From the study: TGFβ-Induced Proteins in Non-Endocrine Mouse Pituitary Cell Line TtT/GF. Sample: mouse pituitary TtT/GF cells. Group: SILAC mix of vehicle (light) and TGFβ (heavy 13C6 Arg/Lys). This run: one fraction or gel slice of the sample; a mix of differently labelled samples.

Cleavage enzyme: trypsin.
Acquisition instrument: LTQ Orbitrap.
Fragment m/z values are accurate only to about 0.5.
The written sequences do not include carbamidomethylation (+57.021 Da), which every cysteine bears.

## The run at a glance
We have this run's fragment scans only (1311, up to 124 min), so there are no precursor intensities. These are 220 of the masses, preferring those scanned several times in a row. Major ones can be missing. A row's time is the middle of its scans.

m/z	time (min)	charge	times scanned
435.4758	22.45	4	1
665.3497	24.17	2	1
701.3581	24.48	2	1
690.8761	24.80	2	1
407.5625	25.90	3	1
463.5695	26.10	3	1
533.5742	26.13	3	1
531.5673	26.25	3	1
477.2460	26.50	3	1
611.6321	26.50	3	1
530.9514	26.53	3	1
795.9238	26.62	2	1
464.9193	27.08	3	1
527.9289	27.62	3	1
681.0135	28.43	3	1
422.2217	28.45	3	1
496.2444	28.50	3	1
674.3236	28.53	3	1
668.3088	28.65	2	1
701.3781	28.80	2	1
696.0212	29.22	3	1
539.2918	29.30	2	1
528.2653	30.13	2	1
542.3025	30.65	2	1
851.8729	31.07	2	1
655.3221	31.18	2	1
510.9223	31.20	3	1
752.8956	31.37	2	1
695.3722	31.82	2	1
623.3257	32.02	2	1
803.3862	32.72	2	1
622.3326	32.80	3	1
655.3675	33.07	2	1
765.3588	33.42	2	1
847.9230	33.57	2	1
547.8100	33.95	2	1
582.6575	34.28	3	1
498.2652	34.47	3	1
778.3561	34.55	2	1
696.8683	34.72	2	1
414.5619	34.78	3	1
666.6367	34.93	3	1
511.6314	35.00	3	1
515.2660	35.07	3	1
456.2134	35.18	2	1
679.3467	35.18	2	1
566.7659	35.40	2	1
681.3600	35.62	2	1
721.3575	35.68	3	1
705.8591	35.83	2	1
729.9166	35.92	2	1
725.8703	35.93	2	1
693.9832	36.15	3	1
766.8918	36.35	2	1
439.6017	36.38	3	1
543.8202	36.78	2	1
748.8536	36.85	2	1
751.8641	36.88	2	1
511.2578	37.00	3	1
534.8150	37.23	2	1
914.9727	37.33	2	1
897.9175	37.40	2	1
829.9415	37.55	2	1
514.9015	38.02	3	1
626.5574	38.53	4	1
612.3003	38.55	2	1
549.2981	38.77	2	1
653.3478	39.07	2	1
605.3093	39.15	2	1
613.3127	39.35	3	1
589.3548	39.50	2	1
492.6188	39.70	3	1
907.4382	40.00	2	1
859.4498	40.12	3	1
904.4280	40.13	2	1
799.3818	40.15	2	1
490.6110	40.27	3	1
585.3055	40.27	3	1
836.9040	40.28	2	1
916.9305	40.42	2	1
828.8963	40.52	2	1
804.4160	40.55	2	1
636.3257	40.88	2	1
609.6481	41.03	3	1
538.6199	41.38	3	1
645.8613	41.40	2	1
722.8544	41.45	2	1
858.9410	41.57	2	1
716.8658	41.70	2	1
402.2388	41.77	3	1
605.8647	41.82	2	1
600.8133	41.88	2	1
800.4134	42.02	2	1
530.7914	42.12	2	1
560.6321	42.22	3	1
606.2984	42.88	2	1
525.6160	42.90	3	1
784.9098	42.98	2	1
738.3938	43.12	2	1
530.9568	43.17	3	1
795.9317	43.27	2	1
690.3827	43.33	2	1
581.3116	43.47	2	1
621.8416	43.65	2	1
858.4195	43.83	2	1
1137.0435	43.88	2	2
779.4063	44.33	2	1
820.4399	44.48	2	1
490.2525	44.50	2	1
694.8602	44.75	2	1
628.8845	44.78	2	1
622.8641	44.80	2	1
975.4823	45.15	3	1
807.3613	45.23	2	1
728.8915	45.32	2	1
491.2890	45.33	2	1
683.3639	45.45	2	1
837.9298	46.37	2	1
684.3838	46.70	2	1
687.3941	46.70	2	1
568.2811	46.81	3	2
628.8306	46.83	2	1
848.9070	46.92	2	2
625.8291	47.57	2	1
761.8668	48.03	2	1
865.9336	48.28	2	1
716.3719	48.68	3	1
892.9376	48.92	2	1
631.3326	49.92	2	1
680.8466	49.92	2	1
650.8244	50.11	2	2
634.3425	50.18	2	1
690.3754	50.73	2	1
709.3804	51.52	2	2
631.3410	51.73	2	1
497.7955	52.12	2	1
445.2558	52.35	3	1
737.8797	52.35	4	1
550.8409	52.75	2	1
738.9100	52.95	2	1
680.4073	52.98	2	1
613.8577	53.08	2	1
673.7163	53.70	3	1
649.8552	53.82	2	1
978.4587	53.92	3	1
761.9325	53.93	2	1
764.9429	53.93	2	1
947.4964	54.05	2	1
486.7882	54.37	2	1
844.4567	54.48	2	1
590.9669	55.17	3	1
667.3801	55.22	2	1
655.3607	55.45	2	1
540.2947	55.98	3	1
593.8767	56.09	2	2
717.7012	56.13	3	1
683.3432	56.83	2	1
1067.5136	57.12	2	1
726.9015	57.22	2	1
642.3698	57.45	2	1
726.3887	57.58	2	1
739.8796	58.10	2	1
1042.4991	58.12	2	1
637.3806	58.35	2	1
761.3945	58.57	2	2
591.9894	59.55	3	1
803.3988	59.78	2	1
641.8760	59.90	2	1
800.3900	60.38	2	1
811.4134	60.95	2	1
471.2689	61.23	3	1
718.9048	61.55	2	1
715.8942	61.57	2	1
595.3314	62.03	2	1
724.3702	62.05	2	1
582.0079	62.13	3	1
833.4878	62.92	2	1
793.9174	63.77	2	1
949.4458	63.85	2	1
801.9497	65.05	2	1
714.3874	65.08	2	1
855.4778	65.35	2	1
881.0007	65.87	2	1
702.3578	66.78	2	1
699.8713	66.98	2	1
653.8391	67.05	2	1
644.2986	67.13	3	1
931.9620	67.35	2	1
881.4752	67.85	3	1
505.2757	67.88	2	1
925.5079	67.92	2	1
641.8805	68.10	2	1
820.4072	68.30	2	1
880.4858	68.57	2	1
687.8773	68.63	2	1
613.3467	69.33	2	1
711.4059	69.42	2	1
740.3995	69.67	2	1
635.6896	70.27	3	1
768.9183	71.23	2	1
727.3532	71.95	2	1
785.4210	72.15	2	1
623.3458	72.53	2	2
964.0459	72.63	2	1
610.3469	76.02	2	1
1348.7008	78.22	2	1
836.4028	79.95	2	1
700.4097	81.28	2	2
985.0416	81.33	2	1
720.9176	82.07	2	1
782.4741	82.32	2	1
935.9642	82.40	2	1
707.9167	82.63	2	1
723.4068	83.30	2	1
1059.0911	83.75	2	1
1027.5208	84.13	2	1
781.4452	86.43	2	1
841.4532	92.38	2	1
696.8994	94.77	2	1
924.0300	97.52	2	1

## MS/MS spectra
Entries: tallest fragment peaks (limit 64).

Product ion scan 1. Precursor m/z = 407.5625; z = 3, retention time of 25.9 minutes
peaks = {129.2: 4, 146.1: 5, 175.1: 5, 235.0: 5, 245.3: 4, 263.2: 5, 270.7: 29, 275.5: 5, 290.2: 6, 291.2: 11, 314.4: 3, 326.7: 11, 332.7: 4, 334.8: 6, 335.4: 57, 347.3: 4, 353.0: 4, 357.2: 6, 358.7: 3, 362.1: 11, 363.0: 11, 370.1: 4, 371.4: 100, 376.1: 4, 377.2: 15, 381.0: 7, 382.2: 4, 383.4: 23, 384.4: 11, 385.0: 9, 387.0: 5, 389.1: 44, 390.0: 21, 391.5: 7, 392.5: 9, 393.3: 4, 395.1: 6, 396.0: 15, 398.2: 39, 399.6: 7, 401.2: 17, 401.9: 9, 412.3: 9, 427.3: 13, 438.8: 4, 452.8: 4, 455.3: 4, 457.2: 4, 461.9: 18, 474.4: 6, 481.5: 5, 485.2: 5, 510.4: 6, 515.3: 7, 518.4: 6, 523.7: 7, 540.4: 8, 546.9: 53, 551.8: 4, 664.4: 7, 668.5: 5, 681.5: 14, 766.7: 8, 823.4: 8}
Interpretation: KGLVGPELHDR
Estimated probability: 0.99
Next best: none
From: Plectin (Plec, Q9QXS1)
Peak assignments: 335.4 = y5(2+) | 546.9 = y10(2+) | 389.1 = b8-18(2+) or b8-17(2+) | 270.7 = y4(2+) | 461.9 = y8(2+) | 681.5 = b7 | 427.3 = y3 | 412.3 = y7(2+) | 540.4 = y4 | 823.4 = y7 | 290.2 = y2 | 518.4 = y9(2+) | 175.1 = y1 | 455.3 = b5

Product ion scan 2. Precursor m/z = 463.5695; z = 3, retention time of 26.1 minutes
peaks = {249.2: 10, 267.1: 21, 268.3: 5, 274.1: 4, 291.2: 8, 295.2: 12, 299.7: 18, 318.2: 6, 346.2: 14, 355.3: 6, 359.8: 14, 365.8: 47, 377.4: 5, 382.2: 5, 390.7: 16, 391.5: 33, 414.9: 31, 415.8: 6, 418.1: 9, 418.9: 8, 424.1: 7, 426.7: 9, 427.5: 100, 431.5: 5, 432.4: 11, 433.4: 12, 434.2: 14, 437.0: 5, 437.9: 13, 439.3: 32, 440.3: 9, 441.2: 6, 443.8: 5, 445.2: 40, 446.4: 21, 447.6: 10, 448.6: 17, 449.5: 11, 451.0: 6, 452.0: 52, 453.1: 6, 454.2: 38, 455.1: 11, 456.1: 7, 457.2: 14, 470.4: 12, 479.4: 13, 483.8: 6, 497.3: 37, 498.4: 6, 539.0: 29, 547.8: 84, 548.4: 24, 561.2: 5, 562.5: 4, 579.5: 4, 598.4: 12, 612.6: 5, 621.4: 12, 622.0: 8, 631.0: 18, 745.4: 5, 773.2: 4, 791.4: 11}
Interpretation: FFHETETPRPK
Estimated probability: 0.99
Next best: none
From: NADH dehydrogenase [ubiquinone] 1 alpha subcomplex subunit 6 (Ndufa6, Q9CQZ5)
Peak assignments: 547.8 = y9(2+) | 365.8 = y9(3+) | 497.3 = y4 | 414.9 = y7(2+) or y10(3+) | 267.1 = a2 | 299.7 = y5(2+) | 437.9 = b7-18(2+) | 479.4 = y8(2+) or y4-18 | 598.4 = y5 | 621.4 = y10(2+) | 295.2 = b2 | 791.4 = b6 | 432.4 = b3 | 249.2 = y4(2+) | 622.0 = b10(2+) | 498.4 = y4 13C | 561.2 = b4

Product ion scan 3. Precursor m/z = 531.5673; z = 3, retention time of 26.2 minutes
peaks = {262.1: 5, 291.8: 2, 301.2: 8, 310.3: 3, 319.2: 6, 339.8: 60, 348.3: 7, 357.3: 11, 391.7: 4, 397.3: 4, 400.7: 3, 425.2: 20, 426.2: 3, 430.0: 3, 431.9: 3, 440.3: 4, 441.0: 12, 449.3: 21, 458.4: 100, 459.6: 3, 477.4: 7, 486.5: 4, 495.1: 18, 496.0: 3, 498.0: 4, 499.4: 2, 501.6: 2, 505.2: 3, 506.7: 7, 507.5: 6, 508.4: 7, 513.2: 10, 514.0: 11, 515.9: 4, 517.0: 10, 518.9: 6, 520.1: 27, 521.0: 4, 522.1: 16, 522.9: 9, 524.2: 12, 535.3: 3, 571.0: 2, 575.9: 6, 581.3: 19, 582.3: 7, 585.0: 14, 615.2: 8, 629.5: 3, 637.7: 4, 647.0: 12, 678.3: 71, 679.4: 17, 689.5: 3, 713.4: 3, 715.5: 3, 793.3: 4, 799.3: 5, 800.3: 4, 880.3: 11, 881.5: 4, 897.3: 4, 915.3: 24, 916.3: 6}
Interpretation: YHGHSMSDPGVSYR
Estimated probability: 0.99
Next best: none
From: Pyruvate dehydrogenase E1 component subunit alpha, somatic form, mitochondrial (Pdha1, P35486)
Peak assignments: 458.4 = b8(2+) | 678.3 = y6 | 339.8 = y6(2+) | 915.3 = b8 | 449.3 = b8-18(2+) | 425.2 = y3 | 581.3 = y5 | 495.1 = b4 | 679.4 = y6 13C | 585.0 = b11(2+) | 441.0 = y8(2+) | 524.2 = y4 | 647.0 = y12(2+) | 880.3 = y8 | 357.3 = b6(2+) or b10(3+) | 301.2 = b2 | 916.3 = b8 13C | 897.3 = b8-18 | 397.3 = y7(2+) | 793.3 = y7 | 881.5 = y8 13C | 426.2 = y3 13C | 496.0 = b4 13C | 715.5 = y13(2+) | 535.3 = b10(2+) | 400.7 = b7(2+) | 713.4 = b6

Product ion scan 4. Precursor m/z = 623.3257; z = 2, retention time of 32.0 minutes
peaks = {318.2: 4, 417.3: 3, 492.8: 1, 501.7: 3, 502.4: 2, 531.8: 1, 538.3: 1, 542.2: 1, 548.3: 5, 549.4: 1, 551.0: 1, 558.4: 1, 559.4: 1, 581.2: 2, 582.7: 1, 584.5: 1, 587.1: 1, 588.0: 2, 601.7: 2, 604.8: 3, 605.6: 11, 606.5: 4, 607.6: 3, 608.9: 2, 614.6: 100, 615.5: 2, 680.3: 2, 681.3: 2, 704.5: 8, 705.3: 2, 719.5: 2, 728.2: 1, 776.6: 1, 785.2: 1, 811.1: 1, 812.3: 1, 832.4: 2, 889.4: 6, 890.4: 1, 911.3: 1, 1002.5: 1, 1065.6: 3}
Interpretation: ENLGQGVMVHR[Label:13C(6)]
Estimated probability: 0.99
Next best: none
From: Epoxide hydrolase 1 (Ephx1, Q9D379)
Peak assignments: 614.6 = parent-18(2+) | 704.5 = y6 | 889.4 = y8 | 548.3 = y4 | 318.2 = y2 | 501.7 = y9(2+) | 417.3 = y3 | 1065.6 = b10 | 581.2 = b6-18 | 705.3 = y6 13C | 681.3 = b7-17 | 890.4 = y8 13C | 549.4 = y4 13C

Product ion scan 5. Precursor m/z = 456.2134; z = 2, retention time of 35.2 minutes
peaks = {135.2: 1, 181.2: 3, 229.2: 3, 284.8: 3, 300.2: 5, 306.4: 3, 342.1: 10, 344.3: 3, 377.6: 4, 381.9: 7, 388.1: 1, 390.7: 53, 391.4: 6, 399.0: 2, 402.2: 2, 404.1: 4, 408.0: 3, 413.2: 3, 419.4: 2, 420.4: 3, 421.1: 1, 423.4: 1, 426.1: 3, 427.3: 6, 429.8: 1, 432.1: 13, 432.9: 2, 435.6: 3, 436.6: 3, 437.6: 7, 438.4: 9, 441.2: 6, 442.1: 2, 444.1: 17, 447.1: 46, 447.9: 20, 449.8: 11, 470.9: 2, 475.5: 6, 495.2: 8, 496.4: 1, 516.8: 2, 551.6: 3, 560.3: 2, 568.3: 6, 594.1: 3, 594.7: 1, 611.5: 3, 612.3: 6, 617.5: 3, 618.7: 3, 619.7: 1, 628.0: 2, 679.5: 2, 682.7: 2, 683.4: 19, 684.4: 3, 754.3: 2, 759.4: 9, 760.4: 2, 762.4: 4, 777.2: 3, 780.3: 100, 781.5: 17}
Interpretation: MPDMHFK[Label:13C(6)]
Estimated probability: 0.99
Next best: none
From: AHNAK nucleoprotein (Ahnak, E9Q616)
Peak assignments: 780.3 = y6 | 390.7 = y6(2+) | 447.1 = parent-18(2+) | 683.4 = y5 | 781.5 = y6 13C | 342.1 = y5(2+) | 759.4 = b6 | 612.3 = b5 | 568.3 = y4 | 300.2 = y2 | 762.4 = y6-18 | 684.4 = y5 13C | 344.3 = b3 | 229.2 = b2 | 760.4 = b6 13C

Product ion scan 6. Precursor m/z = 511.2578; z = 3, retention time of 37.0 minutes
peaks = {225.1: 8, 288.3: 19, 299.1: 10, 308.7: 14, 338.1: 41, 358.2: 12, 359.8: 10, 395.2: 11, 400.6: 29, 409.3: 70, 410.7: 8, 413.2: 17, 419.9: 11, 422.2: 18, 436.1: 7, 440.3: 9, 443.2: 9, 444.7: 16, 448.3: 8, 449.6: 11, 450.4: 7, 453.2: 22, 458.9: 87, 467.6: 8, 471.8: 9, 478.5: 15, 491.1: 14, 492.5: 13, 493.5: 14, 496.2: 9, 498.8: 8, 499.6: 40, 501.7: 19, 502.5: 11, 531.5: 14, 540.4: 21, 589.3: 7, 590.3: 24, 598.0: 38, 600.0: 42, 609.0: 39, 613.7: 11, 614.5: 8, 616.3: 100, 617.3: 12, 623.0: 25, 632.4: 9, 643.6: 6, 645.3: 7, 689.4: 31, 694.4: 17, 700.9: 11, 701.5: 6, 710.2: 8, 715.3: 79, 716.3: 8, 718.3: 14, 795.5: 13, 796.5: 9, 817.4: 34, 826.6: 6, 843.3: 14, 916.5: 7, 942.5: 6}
Interpretation: VPHNAAVQVYDYR
Estimated probability: 0.99
Next best: none
From: Major vault protein (Mvp, Q9EQK5)
Peak assignments: 616.3 = y4 | 458.9 = b9(2+) | 715.3 = y5 | 409.3 = b8(2+) | 600.0 = y10(2+) | 338.1 = y2 | 598.0 = b11(2+) | 817.4 = b8 | 689.4 = b7 | 590.3 = b6 | 453.2 = y3 | 540.4 = b10(2+) | 422.2 = y6(2+) | 843.3 = y6 | 531.5 = b10-18(2+) | 308.7 = y4(2+) | 358.2 = y5(2+) | 617.3 = y4 13C | 471.8 = y7(2+) | 716.3 = y5 13C | 448.3 = b4 | 916.5 = b9 | 436.1 = y3-17 | 942.5 = y7

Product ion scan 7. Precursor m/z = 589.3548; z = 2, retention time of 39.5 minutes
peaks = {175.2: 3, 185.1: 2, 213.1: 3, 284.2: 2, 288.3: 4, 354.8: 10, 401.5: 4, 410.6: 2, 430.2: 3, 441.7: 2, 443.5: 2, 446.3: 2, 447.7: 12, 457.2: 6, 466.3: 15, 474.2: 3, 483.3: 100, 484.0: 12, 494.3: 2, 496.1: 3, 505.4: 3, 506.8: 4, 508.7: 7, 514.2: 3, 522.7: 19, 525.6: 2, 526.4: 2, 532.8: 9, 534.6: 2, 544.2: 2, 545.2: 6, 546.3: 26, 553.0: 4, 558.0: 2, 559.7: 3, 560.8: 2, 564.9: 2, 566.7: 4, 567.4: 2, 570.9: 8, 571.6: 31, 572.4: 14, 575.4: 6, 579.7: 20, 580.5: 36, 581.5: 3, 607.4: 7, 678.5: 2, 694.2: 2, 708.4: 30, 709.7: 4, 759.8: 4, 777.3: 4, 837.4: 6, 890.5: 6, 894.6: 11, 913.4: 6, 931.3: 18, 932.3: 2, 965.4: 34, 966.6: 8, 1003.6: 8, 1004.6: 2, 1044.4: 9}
Interpretation: LVAGEHGLIIR
Estimated probability: 0.99
Next best: none
From: Nardilysin (Nrdc, Q8BHG1)
Peak assignments: 483.3 = y9(2+) | 580.5 = parent-18(2+) | 965.4 = y9 | 571.6 = y5 | 708.4 = y6 | 572.4 = y5 13C | 447.7 = y8(2+) | 894.6 = y8 | 354.8 = y6(2+) | 532.8 = y10(2+) | 966.6 = y9 13C | 1003.6 = b10 | 607.4 = b6 | 837.4 = y7 | 890.5 = b9 | 777.3 = b8 | 288.3 = y2 | 514.2 = y4 | 213.1 = b2 | 175.2 = y1 | 284.2 = b3 | 1004.6 = b10 13C | 185.1 = a2

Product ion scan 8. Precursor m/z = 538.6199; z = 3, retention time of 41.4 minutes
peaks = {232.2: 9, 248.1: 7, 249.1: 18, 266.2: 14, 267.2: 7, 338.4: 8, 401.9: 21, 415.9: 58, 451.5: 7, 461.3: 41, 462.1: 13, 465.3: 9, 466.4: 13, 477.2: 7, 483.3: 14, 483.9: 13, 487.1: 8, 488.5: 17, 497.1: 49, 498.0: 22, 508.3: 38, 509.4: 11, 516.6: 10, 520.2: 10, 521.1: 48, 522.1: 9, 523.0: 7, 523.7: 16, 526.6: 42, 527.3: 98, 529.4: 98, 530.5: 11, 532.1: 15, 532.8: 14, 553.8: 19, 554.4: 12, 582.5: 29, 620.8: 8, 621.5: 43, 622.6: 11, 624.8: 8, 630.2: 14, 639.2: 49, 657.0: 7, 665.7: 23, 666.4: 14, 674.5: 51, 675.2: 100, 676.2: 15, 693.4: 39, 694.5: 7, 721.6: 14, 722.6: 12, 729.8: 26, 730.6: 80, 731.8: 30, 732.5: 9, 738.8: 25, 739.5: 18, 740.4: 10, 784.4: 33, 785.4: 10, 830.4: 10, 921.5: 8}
Interpretation: HQAQIDHYLGLANK[Label:13C(6)]
Estimated probability: 0.99
Next best: none
From: Reticulon-4 (Rtn4, Q99P72)
Peak assignments: 675.2 = y12(2+) | 415.9 = b7(2+) | 674.5 = b12(2+) | 639.2 = b11(2+) or y11(2+) | 497.1 = b8(2+) | 621.5 = y6 | 461.3 = y8(2+) | 693.4 = b6 | 508.3 = y5 | 784.4 = y7 | 582.5 = b10(2+) | 738.8 = y13(2+) | 553.8 = b9(2+) | 249.1 = b2-17 or y2-18 | 266.2 = b2 | 532.8 = parent-18(3+) | 509.4 = y5 13C | 622.6 = y6 13C | 830.4 = b7 | 785.4 = y7 13C | 465.3 = b4 | 338.4 = y3 | 921.5 = y8 | 694.5 = b6 13C | 248.1 = b2-18 | 451.5 = y4

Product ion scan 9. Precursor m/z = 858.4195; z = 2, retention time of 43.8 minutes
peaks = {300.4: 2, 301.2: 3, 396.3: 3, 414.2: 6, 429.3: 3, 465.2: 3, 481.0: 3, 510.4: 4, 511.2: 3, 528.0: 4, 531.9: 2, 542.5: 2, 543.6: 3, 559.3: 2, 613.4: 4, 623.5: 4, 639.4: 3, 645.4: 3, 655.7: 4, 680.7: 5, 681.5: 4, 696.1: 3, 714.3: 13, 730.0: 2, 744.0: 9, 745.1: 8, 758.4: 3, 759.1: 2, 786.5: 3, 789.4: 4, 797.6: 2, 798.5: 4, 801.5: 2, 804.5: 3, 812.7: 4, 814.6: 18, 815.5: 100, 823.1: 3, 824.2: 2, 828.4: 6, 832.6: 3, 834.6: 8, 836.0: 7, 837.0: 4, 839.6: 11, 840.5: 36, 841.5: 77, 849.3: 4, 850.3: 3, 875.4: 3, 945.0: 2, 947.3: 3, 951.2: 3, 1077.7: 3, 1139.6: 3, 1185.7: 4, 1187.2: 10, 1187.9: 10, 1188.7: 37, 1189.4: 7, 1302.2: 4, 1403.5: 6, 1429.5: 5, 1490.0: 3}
Interpretation: AQITNPSGASTECFVK[Label:13C(6)]
Estimated probability: 0.99
Next best: none
From: Filamin-B (Flnb, Q80X90)
Peak assignments: 1188.7 = y11 | 840.5 = b9 | 414.2 = b4 | 1403.5 = y13 | 789.4 = y6 | 947.3 = y8 | 396.3 = b4-18 | 559.3 = y4

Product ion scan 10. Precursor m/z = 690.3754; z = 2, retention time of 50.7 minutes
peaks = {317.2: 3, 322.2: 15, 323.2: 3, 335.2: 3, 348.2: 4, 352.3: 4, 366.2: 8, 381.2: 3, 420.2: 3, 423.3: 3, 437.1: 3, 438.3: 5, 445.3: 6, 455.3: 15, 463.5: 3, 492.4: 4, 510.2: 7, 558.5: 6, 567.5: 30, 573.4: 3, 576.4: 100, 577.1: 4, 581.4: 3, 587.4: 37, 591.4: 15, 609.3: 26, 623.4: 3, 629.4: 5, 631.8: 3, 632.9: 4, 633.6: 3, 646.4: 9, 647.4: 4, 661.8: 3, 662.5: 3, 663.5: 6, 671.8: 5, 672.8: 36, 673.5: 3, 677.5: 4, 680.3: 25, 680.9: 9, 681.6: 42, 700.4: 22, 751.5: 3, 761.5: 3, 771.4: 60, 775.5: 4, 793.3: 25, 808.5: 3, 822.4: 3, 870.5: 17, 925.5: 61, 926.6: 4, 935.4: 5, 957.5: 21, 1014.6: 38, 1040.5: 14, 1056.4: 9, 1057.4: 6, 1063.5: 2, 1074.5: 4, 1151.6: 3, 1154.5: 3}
Interpretation: VEHGSVALPAIMR
Estimated probability: 0.99
Next best: none
From: Talin-1 (Tln1, P26039)
Peak assignments: 576.4 = y11(2+) | 771.4 = y7 | 681.6 = parent-18(2+) | 1014.6 = y10 | 587.4 = y5 | 567.5 = y11-18(2+) | 609.3 = b6 | 680.3 = b7 | 793.3 = b8 | 700.4 = y6 | 957.5 = y9 | 870.5 = y8 | 591.4 = b6-18 | 366.2 = b3 | 510.2 = b5 | 348.2 = b3-18 | 1074.5 = b11 | 775.5 = b8-18 | 1151.6 = y11 | 423.3 = b4

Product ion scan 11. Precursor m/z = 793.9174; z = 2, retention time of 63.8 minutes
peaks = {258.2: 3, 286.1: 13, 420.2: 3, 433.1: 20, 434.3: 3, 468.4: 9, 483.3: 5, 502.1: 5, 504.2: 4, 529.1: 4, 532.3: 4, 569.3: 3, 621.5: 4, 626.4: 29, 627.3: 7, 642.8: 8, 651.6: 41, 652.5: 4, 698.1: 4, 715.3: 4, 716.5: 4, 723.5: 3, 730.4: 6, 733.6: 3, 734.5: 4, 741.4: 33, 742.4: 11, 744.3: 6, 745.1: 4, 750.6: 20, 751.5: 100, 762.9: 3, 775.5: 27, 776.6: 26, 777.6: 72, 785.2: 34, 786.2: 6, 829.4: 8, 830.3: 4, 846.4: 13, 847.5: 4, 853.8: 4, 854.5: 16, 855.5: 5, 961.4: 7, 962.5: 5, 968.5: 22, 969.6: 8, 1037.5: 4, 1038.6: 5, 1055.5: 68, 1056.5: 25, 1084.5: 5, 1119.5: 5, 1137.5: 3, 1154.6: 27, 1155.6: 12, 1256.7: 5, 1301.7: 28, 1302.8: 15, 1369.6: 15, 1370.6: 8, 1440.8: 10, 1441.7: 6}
Interpretation: VWFVSNIDGTHIAK
Estimated probability: 0.99
Next best: none
From: Glucose-6-phosphate isomerase (Gpi, P06745)
Peak assignments: 1055.5 = y10 | 651.6 = y12(2+) | 785.2 = parent-18(2+) | 741.4 = y7 | 626.4 = y6 | 1301.7 = y12 | 1154.6 = y11 | 1056.5 = y10 13C | 968.5 = y9 | 433.1 = b3 | 854.5 = y8 | 1369.6 = b12 | 1302.8 = y12 13C | 846.4 = b7 | 286.1 = b2 | 1155.6 = y11 13C | 742.4 = y7 13C | 1440.8 = b13 | 468.4 = y4 | 829.4 = b7-17 | 1370.6 = b12 13C | 969.6 = y9 13C | 961.4 = b8 | 627.3 = y6 13C | 1441.7 = b13 13C | 744.3 = y13(2+) | 1119.5 = b10 | 1038.6 = y10-17 | 1256.7 = b11 | 855.5 = y8 13C | 962.5 = b8 13C | 532.3 = b4 | 716.5 = b6-17 | 504.2 = a4 | 715.3 = b6-18 | 1037.5 = y10-18 | 847.5 = b7 13C | 830.3 = b7-17 13C | 569.3 = y5 | 434.3 = b3 13C | 258.2 = a2 | 1137.5 = y11-17 | 723.5 = y7-18

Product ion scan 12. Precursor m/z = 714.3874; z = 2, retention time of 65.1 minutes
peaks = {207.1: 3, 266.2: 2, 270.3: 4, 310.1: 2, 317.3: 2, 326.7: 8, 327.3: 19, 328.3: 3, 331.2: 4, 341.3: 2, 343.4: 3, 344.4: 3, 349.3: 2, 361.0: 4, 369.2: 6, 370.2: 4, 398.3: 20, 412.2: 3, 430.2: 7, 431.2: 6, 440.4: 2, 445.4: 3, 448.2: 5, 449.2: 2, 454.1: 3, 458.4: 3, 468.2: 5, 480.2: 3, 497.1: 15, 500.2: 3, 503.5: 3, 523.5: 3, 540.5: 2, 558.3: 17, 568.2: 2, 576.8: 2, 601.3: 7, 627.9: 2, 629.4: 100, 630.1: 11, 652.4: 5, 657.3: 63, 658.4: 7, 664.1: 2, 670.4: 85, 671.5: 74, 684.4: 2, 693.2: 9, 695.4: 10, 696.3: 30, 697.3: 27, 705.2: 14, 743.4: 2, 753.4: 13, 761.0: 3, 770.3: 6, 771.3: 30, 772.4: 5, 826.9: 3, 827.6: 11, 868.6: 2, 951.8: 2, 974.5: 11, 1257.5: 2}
Interpretation: GLPGEFGLPGPAGPR[Label:13C(6)]
Estimated probability: 0.99
Next best: none
From: Collagen alpha-2(I) chain (Col1a2, Q01149)
Peak assignments: 629.4 = y13(2+) | 657.3 = y7 | 771.3 = b8 | 705.2 = parent-18(2+) | 753.4 = y8-17 or b8-18 | 974.5 = y10 | 827.6 = y9 | 601.3 = b6 | 772.4 = b8 13C | 454.1 = b5 | 1257.5 = y13

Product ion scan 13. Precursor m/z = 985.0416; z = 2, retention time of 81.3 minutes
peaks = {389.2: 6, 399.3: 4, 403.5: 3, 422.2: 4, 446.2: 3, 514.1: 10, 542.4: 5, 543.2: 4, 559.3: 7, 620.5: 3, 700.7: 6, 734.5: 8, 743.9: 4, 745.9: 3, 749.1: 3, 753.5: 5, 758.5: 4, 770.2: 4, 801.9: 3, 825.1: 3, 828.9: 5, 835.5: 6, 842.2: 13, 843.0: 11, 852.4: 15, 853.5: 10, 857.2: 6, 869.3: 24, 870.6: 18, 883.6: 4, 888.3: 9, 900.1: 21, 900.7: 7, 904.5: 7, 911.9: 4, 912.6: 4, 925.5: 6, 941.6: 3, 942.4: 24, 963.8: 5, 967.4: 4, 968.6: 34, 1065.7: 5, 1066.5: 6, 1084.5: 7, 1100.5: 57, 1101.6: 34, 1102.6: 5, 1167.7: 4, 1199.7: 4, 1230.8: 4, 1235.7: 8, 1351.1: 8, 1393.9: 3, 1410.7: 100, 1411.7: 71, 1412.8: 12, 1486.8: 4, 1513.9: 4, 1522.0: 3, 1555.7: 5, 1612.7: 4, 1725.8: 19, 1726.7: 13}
Interpretation: IGPYQPNVPVGIDYVIPK
Estimated probability: 0.99
Next best: none
From: Matrin-3 (Matr3, Q8K310)
Peak assignments: 1410.7 = y13 | 1411.7 = y13 13C | 1100.5 = y10 | 1101.6 = y10 13C | 869.3 = b8 | 900.1 = y16(2+) | 1725.8 = b16 | 852.4 = b8-17 | 1726.7 = b16 13C | 853.5 = b8-17 13C | 1235.7 = b12 | 734.5 = y6 | 904.5 = y8 | 559.3 = b5 | 1065.7 = b10 | 753.5 = b7-17 | 1612.7 = b15 | 1513.9 = b14 | 1199.7 = y11 | 1393.9 = y13-17

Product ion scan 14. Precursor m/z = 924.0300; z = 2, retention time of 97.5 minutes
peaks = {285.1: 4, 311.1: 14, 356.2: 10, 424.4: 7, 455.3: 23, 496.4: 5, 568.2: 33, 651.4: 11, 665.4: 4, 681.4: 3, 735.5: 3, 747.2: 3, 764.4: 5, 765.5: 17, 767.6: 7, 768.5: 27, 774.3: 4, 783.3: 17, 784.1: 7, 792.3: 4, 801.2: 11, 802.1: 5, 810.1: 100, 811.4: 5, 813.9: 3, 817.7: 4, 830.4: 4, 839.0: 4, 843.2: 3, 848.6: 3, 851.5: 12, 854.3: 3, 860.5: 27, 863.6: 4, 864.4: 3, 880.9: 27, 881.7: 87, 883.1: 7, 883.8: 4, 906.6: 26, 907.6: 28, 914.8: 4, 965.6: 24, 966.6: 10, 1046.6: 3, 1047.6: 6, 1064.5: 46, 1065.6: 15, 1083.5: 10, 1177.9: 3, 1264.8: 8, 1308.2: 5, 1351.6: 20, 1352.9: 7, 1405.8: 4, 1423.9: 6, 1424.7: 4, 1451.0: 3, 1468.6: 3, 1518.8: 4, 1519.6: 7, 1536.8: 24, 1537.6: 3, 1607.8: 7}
Interpretation: VEPAVSSIVNSIQVLASK[Label:13C(6)]
Estimated probability: 0.99
Next best: none
From: Ribosome-binding protein 1 (Rrbp1, Q99PL5)
Peak assignments: 810.1 = y16(2+) | 1064.5 = y10 | 1536.8 = b15 | 965.6 = y9 | 1351.6 = y13 | 783.3 = b8 | 765.5 = b8-18 | 1065.6 = y10 13C | 311.1 = y3 | 851.5 = y8 | 651.4 = y6 | 966.6 = y9 13C | 1083.5 = b11 | 1264.8 = y12 | 1607.8 = b16 | 784.1 = b8 13C | 424.4 = y4 | 1519.6 = b15-17 | 1423.9 = b14 | 1047.6 = y10-17 | 496.4 = b5 | 764.4 = y7 | 1518.8 = b15-18 | 1424.7 = b14 13C | 1405.8 = b14-18 | 1046.6 = y10-18 | 854.3 = a9

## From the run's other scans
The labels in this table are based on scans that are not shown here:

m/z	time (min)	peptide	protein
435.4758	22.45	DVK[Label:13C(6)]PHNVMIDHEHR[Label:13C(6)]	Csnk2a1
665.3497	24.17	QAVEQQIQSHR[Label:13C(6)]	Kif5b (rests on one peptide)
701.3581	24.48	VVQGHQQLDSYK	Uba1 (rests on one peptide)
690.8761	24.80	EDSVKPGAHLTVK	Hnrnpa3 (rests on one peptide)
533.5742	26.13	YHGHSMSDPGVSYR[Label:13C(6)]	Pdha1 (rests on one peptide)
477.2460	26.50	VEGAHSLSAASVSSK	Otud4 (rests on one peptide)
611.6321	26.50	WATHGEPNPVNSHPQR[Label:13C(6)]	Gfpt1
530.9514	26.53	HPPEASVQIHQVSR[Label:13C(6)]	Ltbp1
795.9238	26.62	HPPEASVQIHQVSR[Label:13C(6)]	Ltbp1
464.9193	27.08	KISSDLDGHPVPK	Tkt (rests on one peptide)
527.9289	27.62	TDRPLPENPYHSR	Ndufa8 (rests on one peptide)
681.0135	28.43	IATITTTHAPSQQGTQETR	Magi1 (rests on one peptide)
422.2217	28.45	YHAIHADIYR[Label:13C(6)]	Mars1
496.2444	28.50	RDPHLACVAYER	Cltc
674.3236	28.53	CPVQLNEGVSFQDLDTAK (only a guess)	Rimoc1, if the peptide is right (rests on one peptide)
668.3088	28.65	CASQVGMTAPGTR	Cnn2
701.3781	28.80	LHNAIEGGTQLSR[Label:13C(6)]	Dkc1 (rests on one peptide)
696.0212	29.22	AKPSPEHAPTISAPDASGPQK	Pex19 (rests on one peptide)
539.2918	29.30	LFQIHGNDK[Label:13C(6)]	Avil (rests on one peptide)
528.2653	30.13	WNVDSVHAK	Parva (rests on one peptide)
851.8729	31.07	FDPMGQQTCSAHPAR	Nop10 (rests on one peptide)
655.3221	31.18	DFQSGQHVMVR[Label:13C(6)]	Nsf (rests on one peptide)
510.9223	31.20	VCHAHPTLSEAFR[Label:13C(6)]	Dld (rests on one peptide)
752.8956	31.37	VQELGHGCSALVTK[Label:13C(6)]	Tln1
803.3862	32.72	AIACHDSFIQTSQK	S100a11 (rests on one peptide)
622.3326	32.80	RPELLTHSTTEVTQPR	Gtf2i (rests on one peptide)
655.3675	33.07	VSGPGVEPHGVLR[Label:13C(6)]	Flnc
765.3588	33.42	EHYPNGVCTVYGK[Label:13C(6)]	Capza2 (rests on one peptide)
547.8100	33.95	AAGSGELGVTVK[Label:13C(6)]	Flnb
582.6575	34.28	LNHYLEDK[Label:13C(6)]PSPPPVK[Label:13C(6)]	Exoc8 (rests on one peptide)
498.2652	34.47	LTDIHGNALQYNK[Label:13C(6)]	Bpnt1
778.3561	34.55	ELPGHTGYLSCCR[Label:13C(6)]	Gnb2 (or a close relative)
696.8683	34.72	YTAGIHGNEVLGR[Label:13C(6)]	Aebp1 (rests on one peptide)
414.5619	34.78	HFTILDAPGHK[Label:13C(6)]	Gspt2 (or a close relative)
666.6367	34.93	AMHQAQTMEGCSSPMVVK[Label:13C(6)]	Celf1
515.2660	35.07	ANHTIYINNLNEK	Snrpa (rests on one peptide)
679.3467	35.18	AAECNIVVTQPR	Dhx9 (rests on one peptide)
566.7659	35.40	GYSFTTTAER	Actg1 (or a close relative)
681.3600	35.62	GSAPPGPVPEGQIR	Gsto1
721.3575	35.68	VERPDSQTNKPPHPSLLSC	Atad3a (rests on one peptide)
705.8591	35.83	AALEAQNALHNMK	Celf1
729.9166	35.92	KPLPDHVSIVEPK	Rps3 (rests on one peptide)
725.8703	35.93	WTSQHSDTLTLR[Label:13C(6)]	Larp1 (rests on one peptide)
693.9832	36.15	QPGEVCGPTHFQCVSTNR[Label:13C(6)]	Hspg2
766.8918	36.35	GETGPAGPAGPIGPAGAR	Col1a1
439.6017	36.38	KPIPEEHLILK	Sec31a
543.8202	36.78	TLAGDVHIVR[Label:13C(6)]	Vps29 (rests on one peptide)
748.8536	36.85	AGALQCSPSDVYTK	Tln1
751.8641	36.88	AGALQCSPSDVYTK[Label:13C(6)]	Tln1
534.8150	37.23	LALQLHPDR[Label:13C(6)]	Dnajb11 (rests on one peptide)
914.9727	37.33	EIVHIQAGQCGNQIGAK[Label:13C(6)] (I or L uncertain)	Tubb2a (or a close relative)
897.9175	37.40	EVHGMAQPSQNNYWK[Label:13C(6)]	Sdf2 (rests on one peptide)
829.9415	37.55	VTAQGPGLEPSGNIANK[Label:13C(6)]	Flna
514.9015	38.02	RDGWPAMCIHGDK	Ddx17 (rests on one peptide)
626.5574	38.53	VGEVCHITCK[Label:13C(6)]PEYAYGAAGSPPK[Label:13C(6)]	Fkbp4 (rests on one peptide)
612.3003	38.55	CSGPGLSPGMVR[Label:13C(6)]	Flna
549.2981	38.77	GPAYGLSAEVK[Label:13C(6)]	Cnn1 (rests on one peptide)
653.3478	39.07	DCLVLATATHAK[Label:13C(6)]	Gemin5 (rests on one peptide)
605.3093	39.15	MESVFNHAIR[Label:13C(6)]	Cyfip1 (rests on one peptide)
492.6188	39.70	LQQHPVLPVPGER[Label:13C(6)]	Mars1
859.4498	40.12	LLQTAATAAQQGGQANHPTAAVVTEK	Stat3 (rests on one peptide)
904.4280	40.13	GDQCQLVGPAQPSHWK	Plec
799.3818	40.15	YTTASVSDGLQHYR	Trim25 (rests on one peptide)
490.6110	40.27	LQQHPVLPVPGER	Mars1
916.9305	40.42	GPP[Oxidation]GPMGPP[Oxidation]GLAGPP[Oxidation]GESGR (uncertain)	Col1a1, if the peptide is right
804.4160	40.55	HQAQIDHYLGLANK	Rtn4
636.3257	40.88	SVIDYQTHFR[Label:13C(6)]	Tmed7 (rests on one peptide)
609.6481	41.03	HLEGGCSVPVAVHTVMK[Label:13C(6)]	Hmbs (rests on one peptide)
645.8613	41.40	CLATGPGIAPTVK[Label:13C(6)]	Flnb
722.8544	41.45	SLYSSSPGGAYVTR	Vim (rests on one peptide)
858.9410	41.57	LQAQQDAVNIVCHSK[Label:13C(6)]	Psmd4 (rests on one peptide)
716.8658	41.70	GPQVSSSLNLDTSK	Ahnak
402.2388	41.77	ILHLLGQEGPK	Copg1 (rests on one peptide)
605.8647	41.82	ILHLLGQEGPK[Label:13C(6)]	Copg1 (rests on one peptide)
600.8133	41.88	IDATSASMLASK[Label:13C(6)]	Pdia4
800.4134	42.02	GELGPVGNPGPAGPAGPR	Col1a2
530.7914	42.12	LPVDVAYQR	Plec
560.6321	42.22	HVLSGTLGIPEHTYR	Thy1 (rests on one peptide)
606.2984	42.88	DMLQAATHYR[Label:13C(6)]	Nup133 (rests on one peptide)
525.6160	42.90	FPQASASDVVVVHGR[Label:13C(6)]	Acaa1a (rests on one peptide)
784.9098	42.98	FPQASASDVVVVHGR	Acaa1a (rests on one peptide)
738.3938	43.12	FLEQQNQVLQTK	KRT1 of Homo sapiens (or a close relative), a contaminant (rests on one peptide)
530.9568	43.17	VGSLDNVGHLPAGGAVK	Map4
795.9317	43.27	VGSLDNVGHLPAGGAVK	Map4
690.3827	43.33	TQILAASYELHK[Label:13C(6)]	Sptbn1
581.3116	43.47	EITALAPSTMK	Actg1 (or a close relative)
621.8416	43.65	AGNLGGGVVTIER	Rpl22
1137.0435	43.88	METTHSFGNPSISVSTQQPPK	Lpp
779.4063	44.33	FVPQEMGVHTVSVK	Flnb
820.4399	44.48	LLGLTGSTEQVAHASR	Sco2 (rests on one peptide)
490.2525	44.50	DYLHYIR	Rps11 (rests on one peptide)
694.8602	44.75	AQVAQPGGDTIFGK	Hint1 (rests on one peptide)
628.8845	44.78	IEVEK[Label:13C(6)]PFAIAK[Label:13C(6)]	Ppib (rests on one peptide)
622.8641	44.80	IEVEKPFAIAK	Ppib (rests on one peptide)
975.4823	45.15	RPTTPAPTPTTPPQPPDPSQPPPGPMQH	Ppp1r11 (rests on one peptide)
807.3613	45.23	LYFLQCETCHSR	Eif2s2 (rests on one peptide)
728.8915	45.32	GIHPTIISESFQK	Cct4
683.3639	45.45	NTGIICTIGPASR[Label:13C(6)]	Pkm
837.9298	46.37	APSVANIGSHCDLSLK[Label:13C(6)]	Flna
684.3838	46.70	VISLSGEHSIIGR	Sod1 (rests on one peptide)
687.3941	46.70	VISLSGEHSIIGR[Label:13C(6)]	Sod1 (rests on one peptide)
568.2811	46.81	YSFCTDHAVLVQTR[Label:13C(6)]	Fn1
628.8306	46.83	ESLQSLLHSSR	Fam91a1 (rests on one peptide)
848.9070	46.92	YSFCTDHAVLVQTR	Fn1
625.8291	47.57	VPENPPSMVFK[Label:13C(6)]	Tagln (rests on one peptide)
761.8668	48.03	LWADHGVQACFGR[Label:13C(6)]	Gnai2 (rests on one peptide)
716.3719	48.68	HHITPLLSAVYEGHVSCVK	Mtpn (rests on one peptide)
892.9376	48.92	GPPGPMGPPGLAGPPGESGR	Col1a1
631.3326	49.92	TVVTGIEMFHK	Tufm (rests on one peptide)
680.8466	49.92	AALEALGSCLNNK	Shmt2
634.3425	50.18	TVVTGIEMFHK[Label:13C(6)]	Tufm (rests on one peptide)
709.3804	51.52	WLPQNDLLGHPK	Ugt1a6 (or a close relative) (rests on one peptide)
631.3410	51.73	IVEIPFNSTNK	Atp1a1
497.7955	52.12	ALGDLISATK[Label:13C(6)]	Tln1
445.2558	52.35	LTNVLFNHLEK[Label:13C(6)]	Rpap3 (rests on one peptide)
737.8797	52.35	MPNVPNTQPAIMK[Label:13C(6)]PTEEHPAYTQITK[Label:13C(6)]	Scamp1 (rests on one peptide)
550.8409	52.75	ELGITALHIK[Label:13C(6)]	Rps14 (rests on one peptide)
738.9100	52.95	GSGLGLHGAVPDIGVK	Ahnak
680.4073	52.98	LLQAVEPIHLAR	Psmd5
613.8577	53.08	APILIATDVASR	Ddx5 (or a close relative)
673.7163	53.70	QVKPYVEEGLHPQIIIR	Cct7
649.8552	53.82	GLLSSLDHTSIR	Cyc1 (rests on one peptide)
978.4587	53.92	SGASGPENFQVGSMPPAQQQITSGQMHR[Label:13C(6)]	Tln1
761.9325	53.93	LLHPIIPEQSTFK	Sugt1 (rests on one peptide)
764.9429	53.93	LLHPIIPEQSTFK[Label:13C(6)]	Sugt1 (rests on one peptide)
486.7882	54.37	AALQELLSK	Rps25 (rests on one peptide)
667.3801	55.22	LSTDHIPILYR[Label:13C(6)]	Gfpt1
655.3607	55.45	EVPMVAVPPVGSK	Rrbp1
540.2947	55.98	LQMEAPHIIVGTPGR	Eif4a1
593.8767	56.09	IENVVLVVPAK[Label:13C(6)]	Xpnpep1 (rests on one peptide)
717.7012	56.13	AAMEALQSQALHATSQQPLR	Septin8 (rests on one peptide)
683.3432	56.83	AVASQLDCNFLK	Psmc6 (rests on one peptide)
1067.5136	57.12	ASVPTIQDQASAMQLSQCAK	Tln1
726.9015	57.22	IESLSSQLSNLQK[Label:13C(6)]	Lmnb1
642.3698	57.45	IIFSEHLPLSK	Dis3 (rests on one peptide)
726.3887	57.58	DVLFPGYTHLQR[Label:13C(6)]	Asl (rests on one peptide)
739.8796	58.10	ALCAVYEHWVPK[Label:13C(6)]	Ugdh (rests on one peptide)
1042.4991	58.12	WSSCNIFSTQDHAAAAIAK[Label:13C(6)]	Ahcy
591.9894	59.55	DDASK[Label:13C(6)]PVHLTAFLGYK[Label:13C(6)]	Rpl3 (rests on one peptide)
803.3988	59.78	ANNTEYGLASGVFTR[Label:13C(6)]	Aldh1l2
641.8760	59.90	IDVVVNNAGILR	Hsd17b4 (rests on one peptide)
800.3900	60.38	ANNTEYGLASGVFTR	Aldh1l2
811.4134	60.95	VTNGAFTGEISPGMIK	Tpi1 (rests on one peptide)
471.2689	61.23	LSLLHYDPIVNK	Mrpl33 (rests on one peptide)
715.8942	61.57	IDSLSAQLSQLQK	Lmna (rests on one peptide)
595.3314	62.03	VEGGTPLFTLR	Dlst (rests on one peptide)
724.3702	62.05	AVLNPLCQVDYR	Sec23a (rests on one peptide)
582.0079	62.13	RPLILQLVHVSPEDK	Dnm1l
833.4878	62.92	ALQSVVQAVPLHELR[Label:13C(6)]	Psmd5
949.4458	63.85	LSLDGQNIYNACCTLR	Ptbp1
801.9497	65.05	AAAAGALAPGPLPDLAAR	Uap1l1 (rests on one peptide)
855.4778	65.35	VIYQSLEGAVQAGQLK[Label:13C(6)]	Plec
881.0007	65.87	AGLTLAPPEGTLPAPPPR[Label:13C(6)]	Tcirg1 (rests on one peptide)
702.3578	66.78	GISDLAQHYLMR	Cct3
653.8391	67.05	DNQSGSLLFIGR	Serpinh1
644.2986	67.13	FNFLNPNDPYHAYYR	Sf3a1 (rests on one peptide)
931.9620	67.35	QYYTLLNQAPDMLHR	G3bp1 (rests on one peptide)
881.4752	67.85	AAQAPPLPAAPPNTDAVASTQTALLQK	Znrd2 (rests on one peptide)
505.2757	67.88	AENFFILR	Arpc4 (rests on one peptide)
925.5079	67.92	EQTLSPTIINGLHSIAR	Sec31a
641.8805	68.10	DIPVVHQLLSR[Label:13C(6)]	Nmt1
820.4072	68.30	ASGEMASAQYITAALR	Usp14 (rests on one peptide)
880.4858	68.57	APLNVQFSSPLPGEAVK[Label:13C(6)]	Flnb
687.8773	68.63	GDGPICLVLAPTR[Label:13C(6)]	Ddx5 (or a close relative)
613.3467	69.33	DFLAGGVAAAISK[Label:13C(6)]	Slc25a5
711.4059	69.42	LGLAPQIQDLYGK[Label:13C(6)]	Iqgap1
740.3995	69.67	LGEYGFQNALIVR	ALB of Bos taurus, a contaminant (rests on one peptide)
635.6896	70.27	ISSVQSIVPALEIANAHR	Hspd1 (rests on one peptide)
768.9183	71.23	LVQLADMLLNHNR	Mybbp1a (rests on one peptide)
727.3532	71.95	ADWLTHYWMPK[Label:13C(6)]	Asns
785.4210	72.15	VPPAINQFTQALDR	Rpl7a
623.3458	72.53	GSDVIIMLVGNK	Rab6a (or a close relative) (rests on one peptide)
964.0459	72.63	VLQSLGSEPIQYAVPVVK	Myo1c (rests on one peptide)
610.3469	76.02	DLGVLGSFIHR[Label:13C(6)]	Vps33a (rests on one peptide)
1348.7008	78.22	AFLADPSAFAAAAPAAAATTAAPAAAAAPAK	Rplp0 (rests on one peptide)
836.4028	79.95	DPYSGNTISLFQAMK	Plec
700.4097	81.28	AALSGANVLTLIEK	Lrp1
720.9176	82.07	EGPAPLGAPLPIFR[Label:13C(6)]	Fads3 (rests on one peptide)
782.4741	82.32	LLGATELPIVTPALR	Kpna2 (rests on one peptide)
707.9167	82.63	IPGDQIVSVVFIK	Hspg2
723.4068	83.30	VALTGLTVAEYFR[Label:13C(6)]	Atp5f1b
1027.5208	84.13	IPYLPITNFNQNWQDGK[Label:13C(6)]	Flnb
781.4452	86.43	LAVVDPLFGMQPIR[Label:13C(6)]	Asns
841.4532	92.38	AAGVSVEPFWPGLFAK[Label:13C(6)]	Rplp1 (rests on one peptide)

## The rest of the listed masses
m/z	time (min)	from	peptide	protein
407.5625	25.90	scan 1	KGLVGPELHDR	Plec
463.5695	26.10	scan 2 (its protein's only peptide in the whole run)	FFHETETPRPK	Ndufa6 (rests on one peptide)
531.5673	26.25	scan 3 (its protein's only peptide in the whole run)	YHGHSMSDPGVSYR	Pdha1 (rests on one peptide)
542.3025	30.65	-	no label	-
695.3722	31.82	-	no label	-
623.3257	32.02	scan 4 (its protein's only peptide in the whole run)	ENLGQGVMVHR[Label:13C(6)]	Ephx1 (rests on one peptide)
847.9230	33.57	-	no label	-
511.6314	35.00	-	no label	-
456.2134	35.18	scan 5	MPDMHFK[Label:13C(6)]	Ahnak
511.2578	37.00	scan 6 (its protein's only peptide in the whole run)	VPHNAAVQVYDYR	Mvp (rests on one peptide)
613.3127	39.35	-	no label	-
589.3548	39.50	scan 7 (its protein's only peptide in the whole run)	LVAGEHGLIIR	Nrdc (rests on one peptide)
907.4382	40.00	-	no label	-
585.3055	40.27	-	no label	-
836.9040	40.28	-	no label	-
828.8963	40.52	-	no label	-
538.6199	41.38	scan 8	HQAQIDHYLGLANK[Label:13C(6)]	Rtn4
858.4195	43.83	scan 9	AQITNPSGASTECFVK[Label:13C(6)]	Flnb
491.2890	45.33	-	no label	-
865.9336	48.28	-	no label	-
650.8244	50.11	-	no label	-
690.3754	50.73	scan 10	VEHGSVALPAIMR	Tln1
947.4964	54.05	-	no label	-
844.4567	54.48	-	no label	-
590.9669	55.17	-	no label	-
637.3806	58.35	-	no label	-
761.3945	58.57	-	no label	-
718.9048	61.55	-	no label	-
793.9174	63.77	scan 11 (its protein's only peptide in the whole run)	VWFVSNIDGTHIAK	Gpi (rests on one peptide)
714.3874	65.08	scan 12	GLPGEFGLPGPAGPR[Label:13C(6)]	Col1a2
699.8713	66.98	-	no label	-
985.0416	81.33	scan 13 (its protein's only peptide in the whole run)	IGPYQPNVPVGIDYVIPK	Matr3 (rests on one peptide)
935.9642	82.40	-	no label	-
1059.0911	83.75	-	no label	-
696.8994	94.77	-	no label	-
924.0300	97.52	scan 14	VEPAVSSIVNSIQVLASK[Label:13C(6)]	Rrbp1

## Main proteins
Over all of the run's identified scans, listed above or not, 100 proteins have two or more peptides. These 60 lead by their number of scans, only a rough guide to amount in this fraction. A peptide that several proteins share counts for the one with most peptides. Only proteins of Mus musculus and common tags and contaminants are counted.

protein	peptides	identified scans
Elongation factor 1-alpha 1 (Eef1a1, P10126)	3	37
Galectin-1 (Lgals1, P16045)	2	37
Filamin-A (Flna, Q8BTM8)	17	30
Plectin (Plec, Q9QXS1)	13	21
Fibronectin (Fn1, P11276)	6	17
Filamin-B (Flnb, Q80X90)	9	14
Talin-1 (Tln1, P26039)	7	14
AHNAK nucleoprotein (Ahnak, E9Q616)	6	12
Actin, cytoplasmic 2 (Actg1, P63260) (or a close relative)	4	10
Collagen alpha-2(I) chain (Col1a2, Q01149)	7	9
Clathrin heavy chain 1 (Cltc, Q68FD5)	5	9
Vacuolar protein sorting-associated protein 35 (Vps35, Q9EQH3)	4	7
Ornithine aminotransferase, mitochondrial (Oat, P29758)	3	7
Alpha-actinin-1 (Actn1, Q7TPR4)	3	7
Collagen alpha-1(I) chain (Col1a1, P11087)	4	6
Myoferlin (Myof, Q69ZN7)	3	6
Alpha-enolase (Eno1, P17182)	3	6
Proteasome subunit beta type-1 (Psmb1, O09061)	3	6
Phosphoglycerate kinase 1 (Pgk1, P09411)	2	6
Protein transport protein Sec31A (Sec31a, Q3UPL0)	2	6
Glutamine--fructose-6-phosphate aminotransferase [isomerizing] 1 (Gfpt1, P47856)	2	6
C-type mannose receptor 2 (Mrc2, Q64449)	2	6
CUGBP Elav-like family member 1 (Celf1, P28659)	2	6
Spectrin beta chain, non-erythrocytic 1 (Sptbn1, Q62261)	4	5
Far upstream element-binding protein 2 (Khsrp, Q3U0V1)	4	5
Asparagine synthetase [glutamine-hydrolyzing] (Asns, Q61024)	3	5
Serine hydroxymethyltransferase, mitochondrial (Shmt2, Q9CZN7)	3	5
Eukaryotic peptide chain release factor GTP-binding subunit ERF3B (Gspt2, Q149F3) (or a close relative)	2	5
Eukaryotic initiation factor 4A-I (Eif4a1, P60843)	2	5
Leucine-rich repeat-containing protein 59 (Lrrc59, Q922Q8)	2	5
Nestin (Nes, Q6P5H2)	2	5
Microtubule-associated protein 4 (Map4, P27546)	2	5
Reticulon-4 (Rtn4, Q99P72)	2	5
Integrin beta-1 (Itgb1, P09055)	2	5
Lamin-B1 (Lmnb1, P14733)	3	4
Elongation factor 2 (Eef2, P58252)	3	4
Vinculin (Vcl, Q64727)	3	4
Tubulin alpha-1A chain (Tuba1a, P68369) (or a close relative)	3	4
Alpha-actinin-4 (Actn4, P57780)	3	4
ATP synthase F(1) complex catalytic subunit beta, mitochondrial (Atp5f1b, P56480)	3	4
Dynamin-1-like protein (Dnm1l, Q8K1M6)	3	4
Dolichyl-diphosphooligosaccharide--protein glycosyltransferase subunit 1 (Rpn1, Q91YQ5)	3	4
Ribosome-binding protein 1 (Rrbp1, Q99PL5)	3	4
Casein kinase II subunit alpha (Csnk2a1, Q60737)	2	4
Methionine--tRNA ligase, cytoplasmic (Mars1, Q68FL6)	2	4
Fibulin-2 (Fbln2, P37889)	2	4
Tubulin beta-2A chain (Tubb2a, Q7TMM9) (or a close relative)	2	4
Probable ATP-dependent RNA helicase DDX5 (Ddx5, Q61656) (or a close relative)	2	4
Filamin-C (Flnc, Q8VHX6)	2	4
Latent-transforming growth factor beta-binding protein 1 (Ltbp1, Q8CG19)	2	4
Protein disulfide-isomerase A4 (Pdia4, P08003)	2	4
Mitochondrial 10-formyltetrahydrofolate dehydrogenase (Aldh1l2, Q8K009)	2	4
Lipoma-preferred partner homolog (Lpp, Q8BFW7)	2	4
26S proteasome non-ATPase regulatory subunit 5 (Psmd5, Q8BJY1)	2	4
Serpin H1 (Serpinh1, P19324)	2	4
T-complex protein 1 subunit theta (Cct8, P42932)	2	4
Elongation factor 1-gamma (Eef1g, Q9D8N0)	2	4
Nuclear autoantigenic sperm protein (Nasp, Q99MD9)	2	4
T-complex protein 1 subunit delta (Cct4, P80315)	2	4
Coatomer subunit alpha (Copa, Q8CIE6)	3	3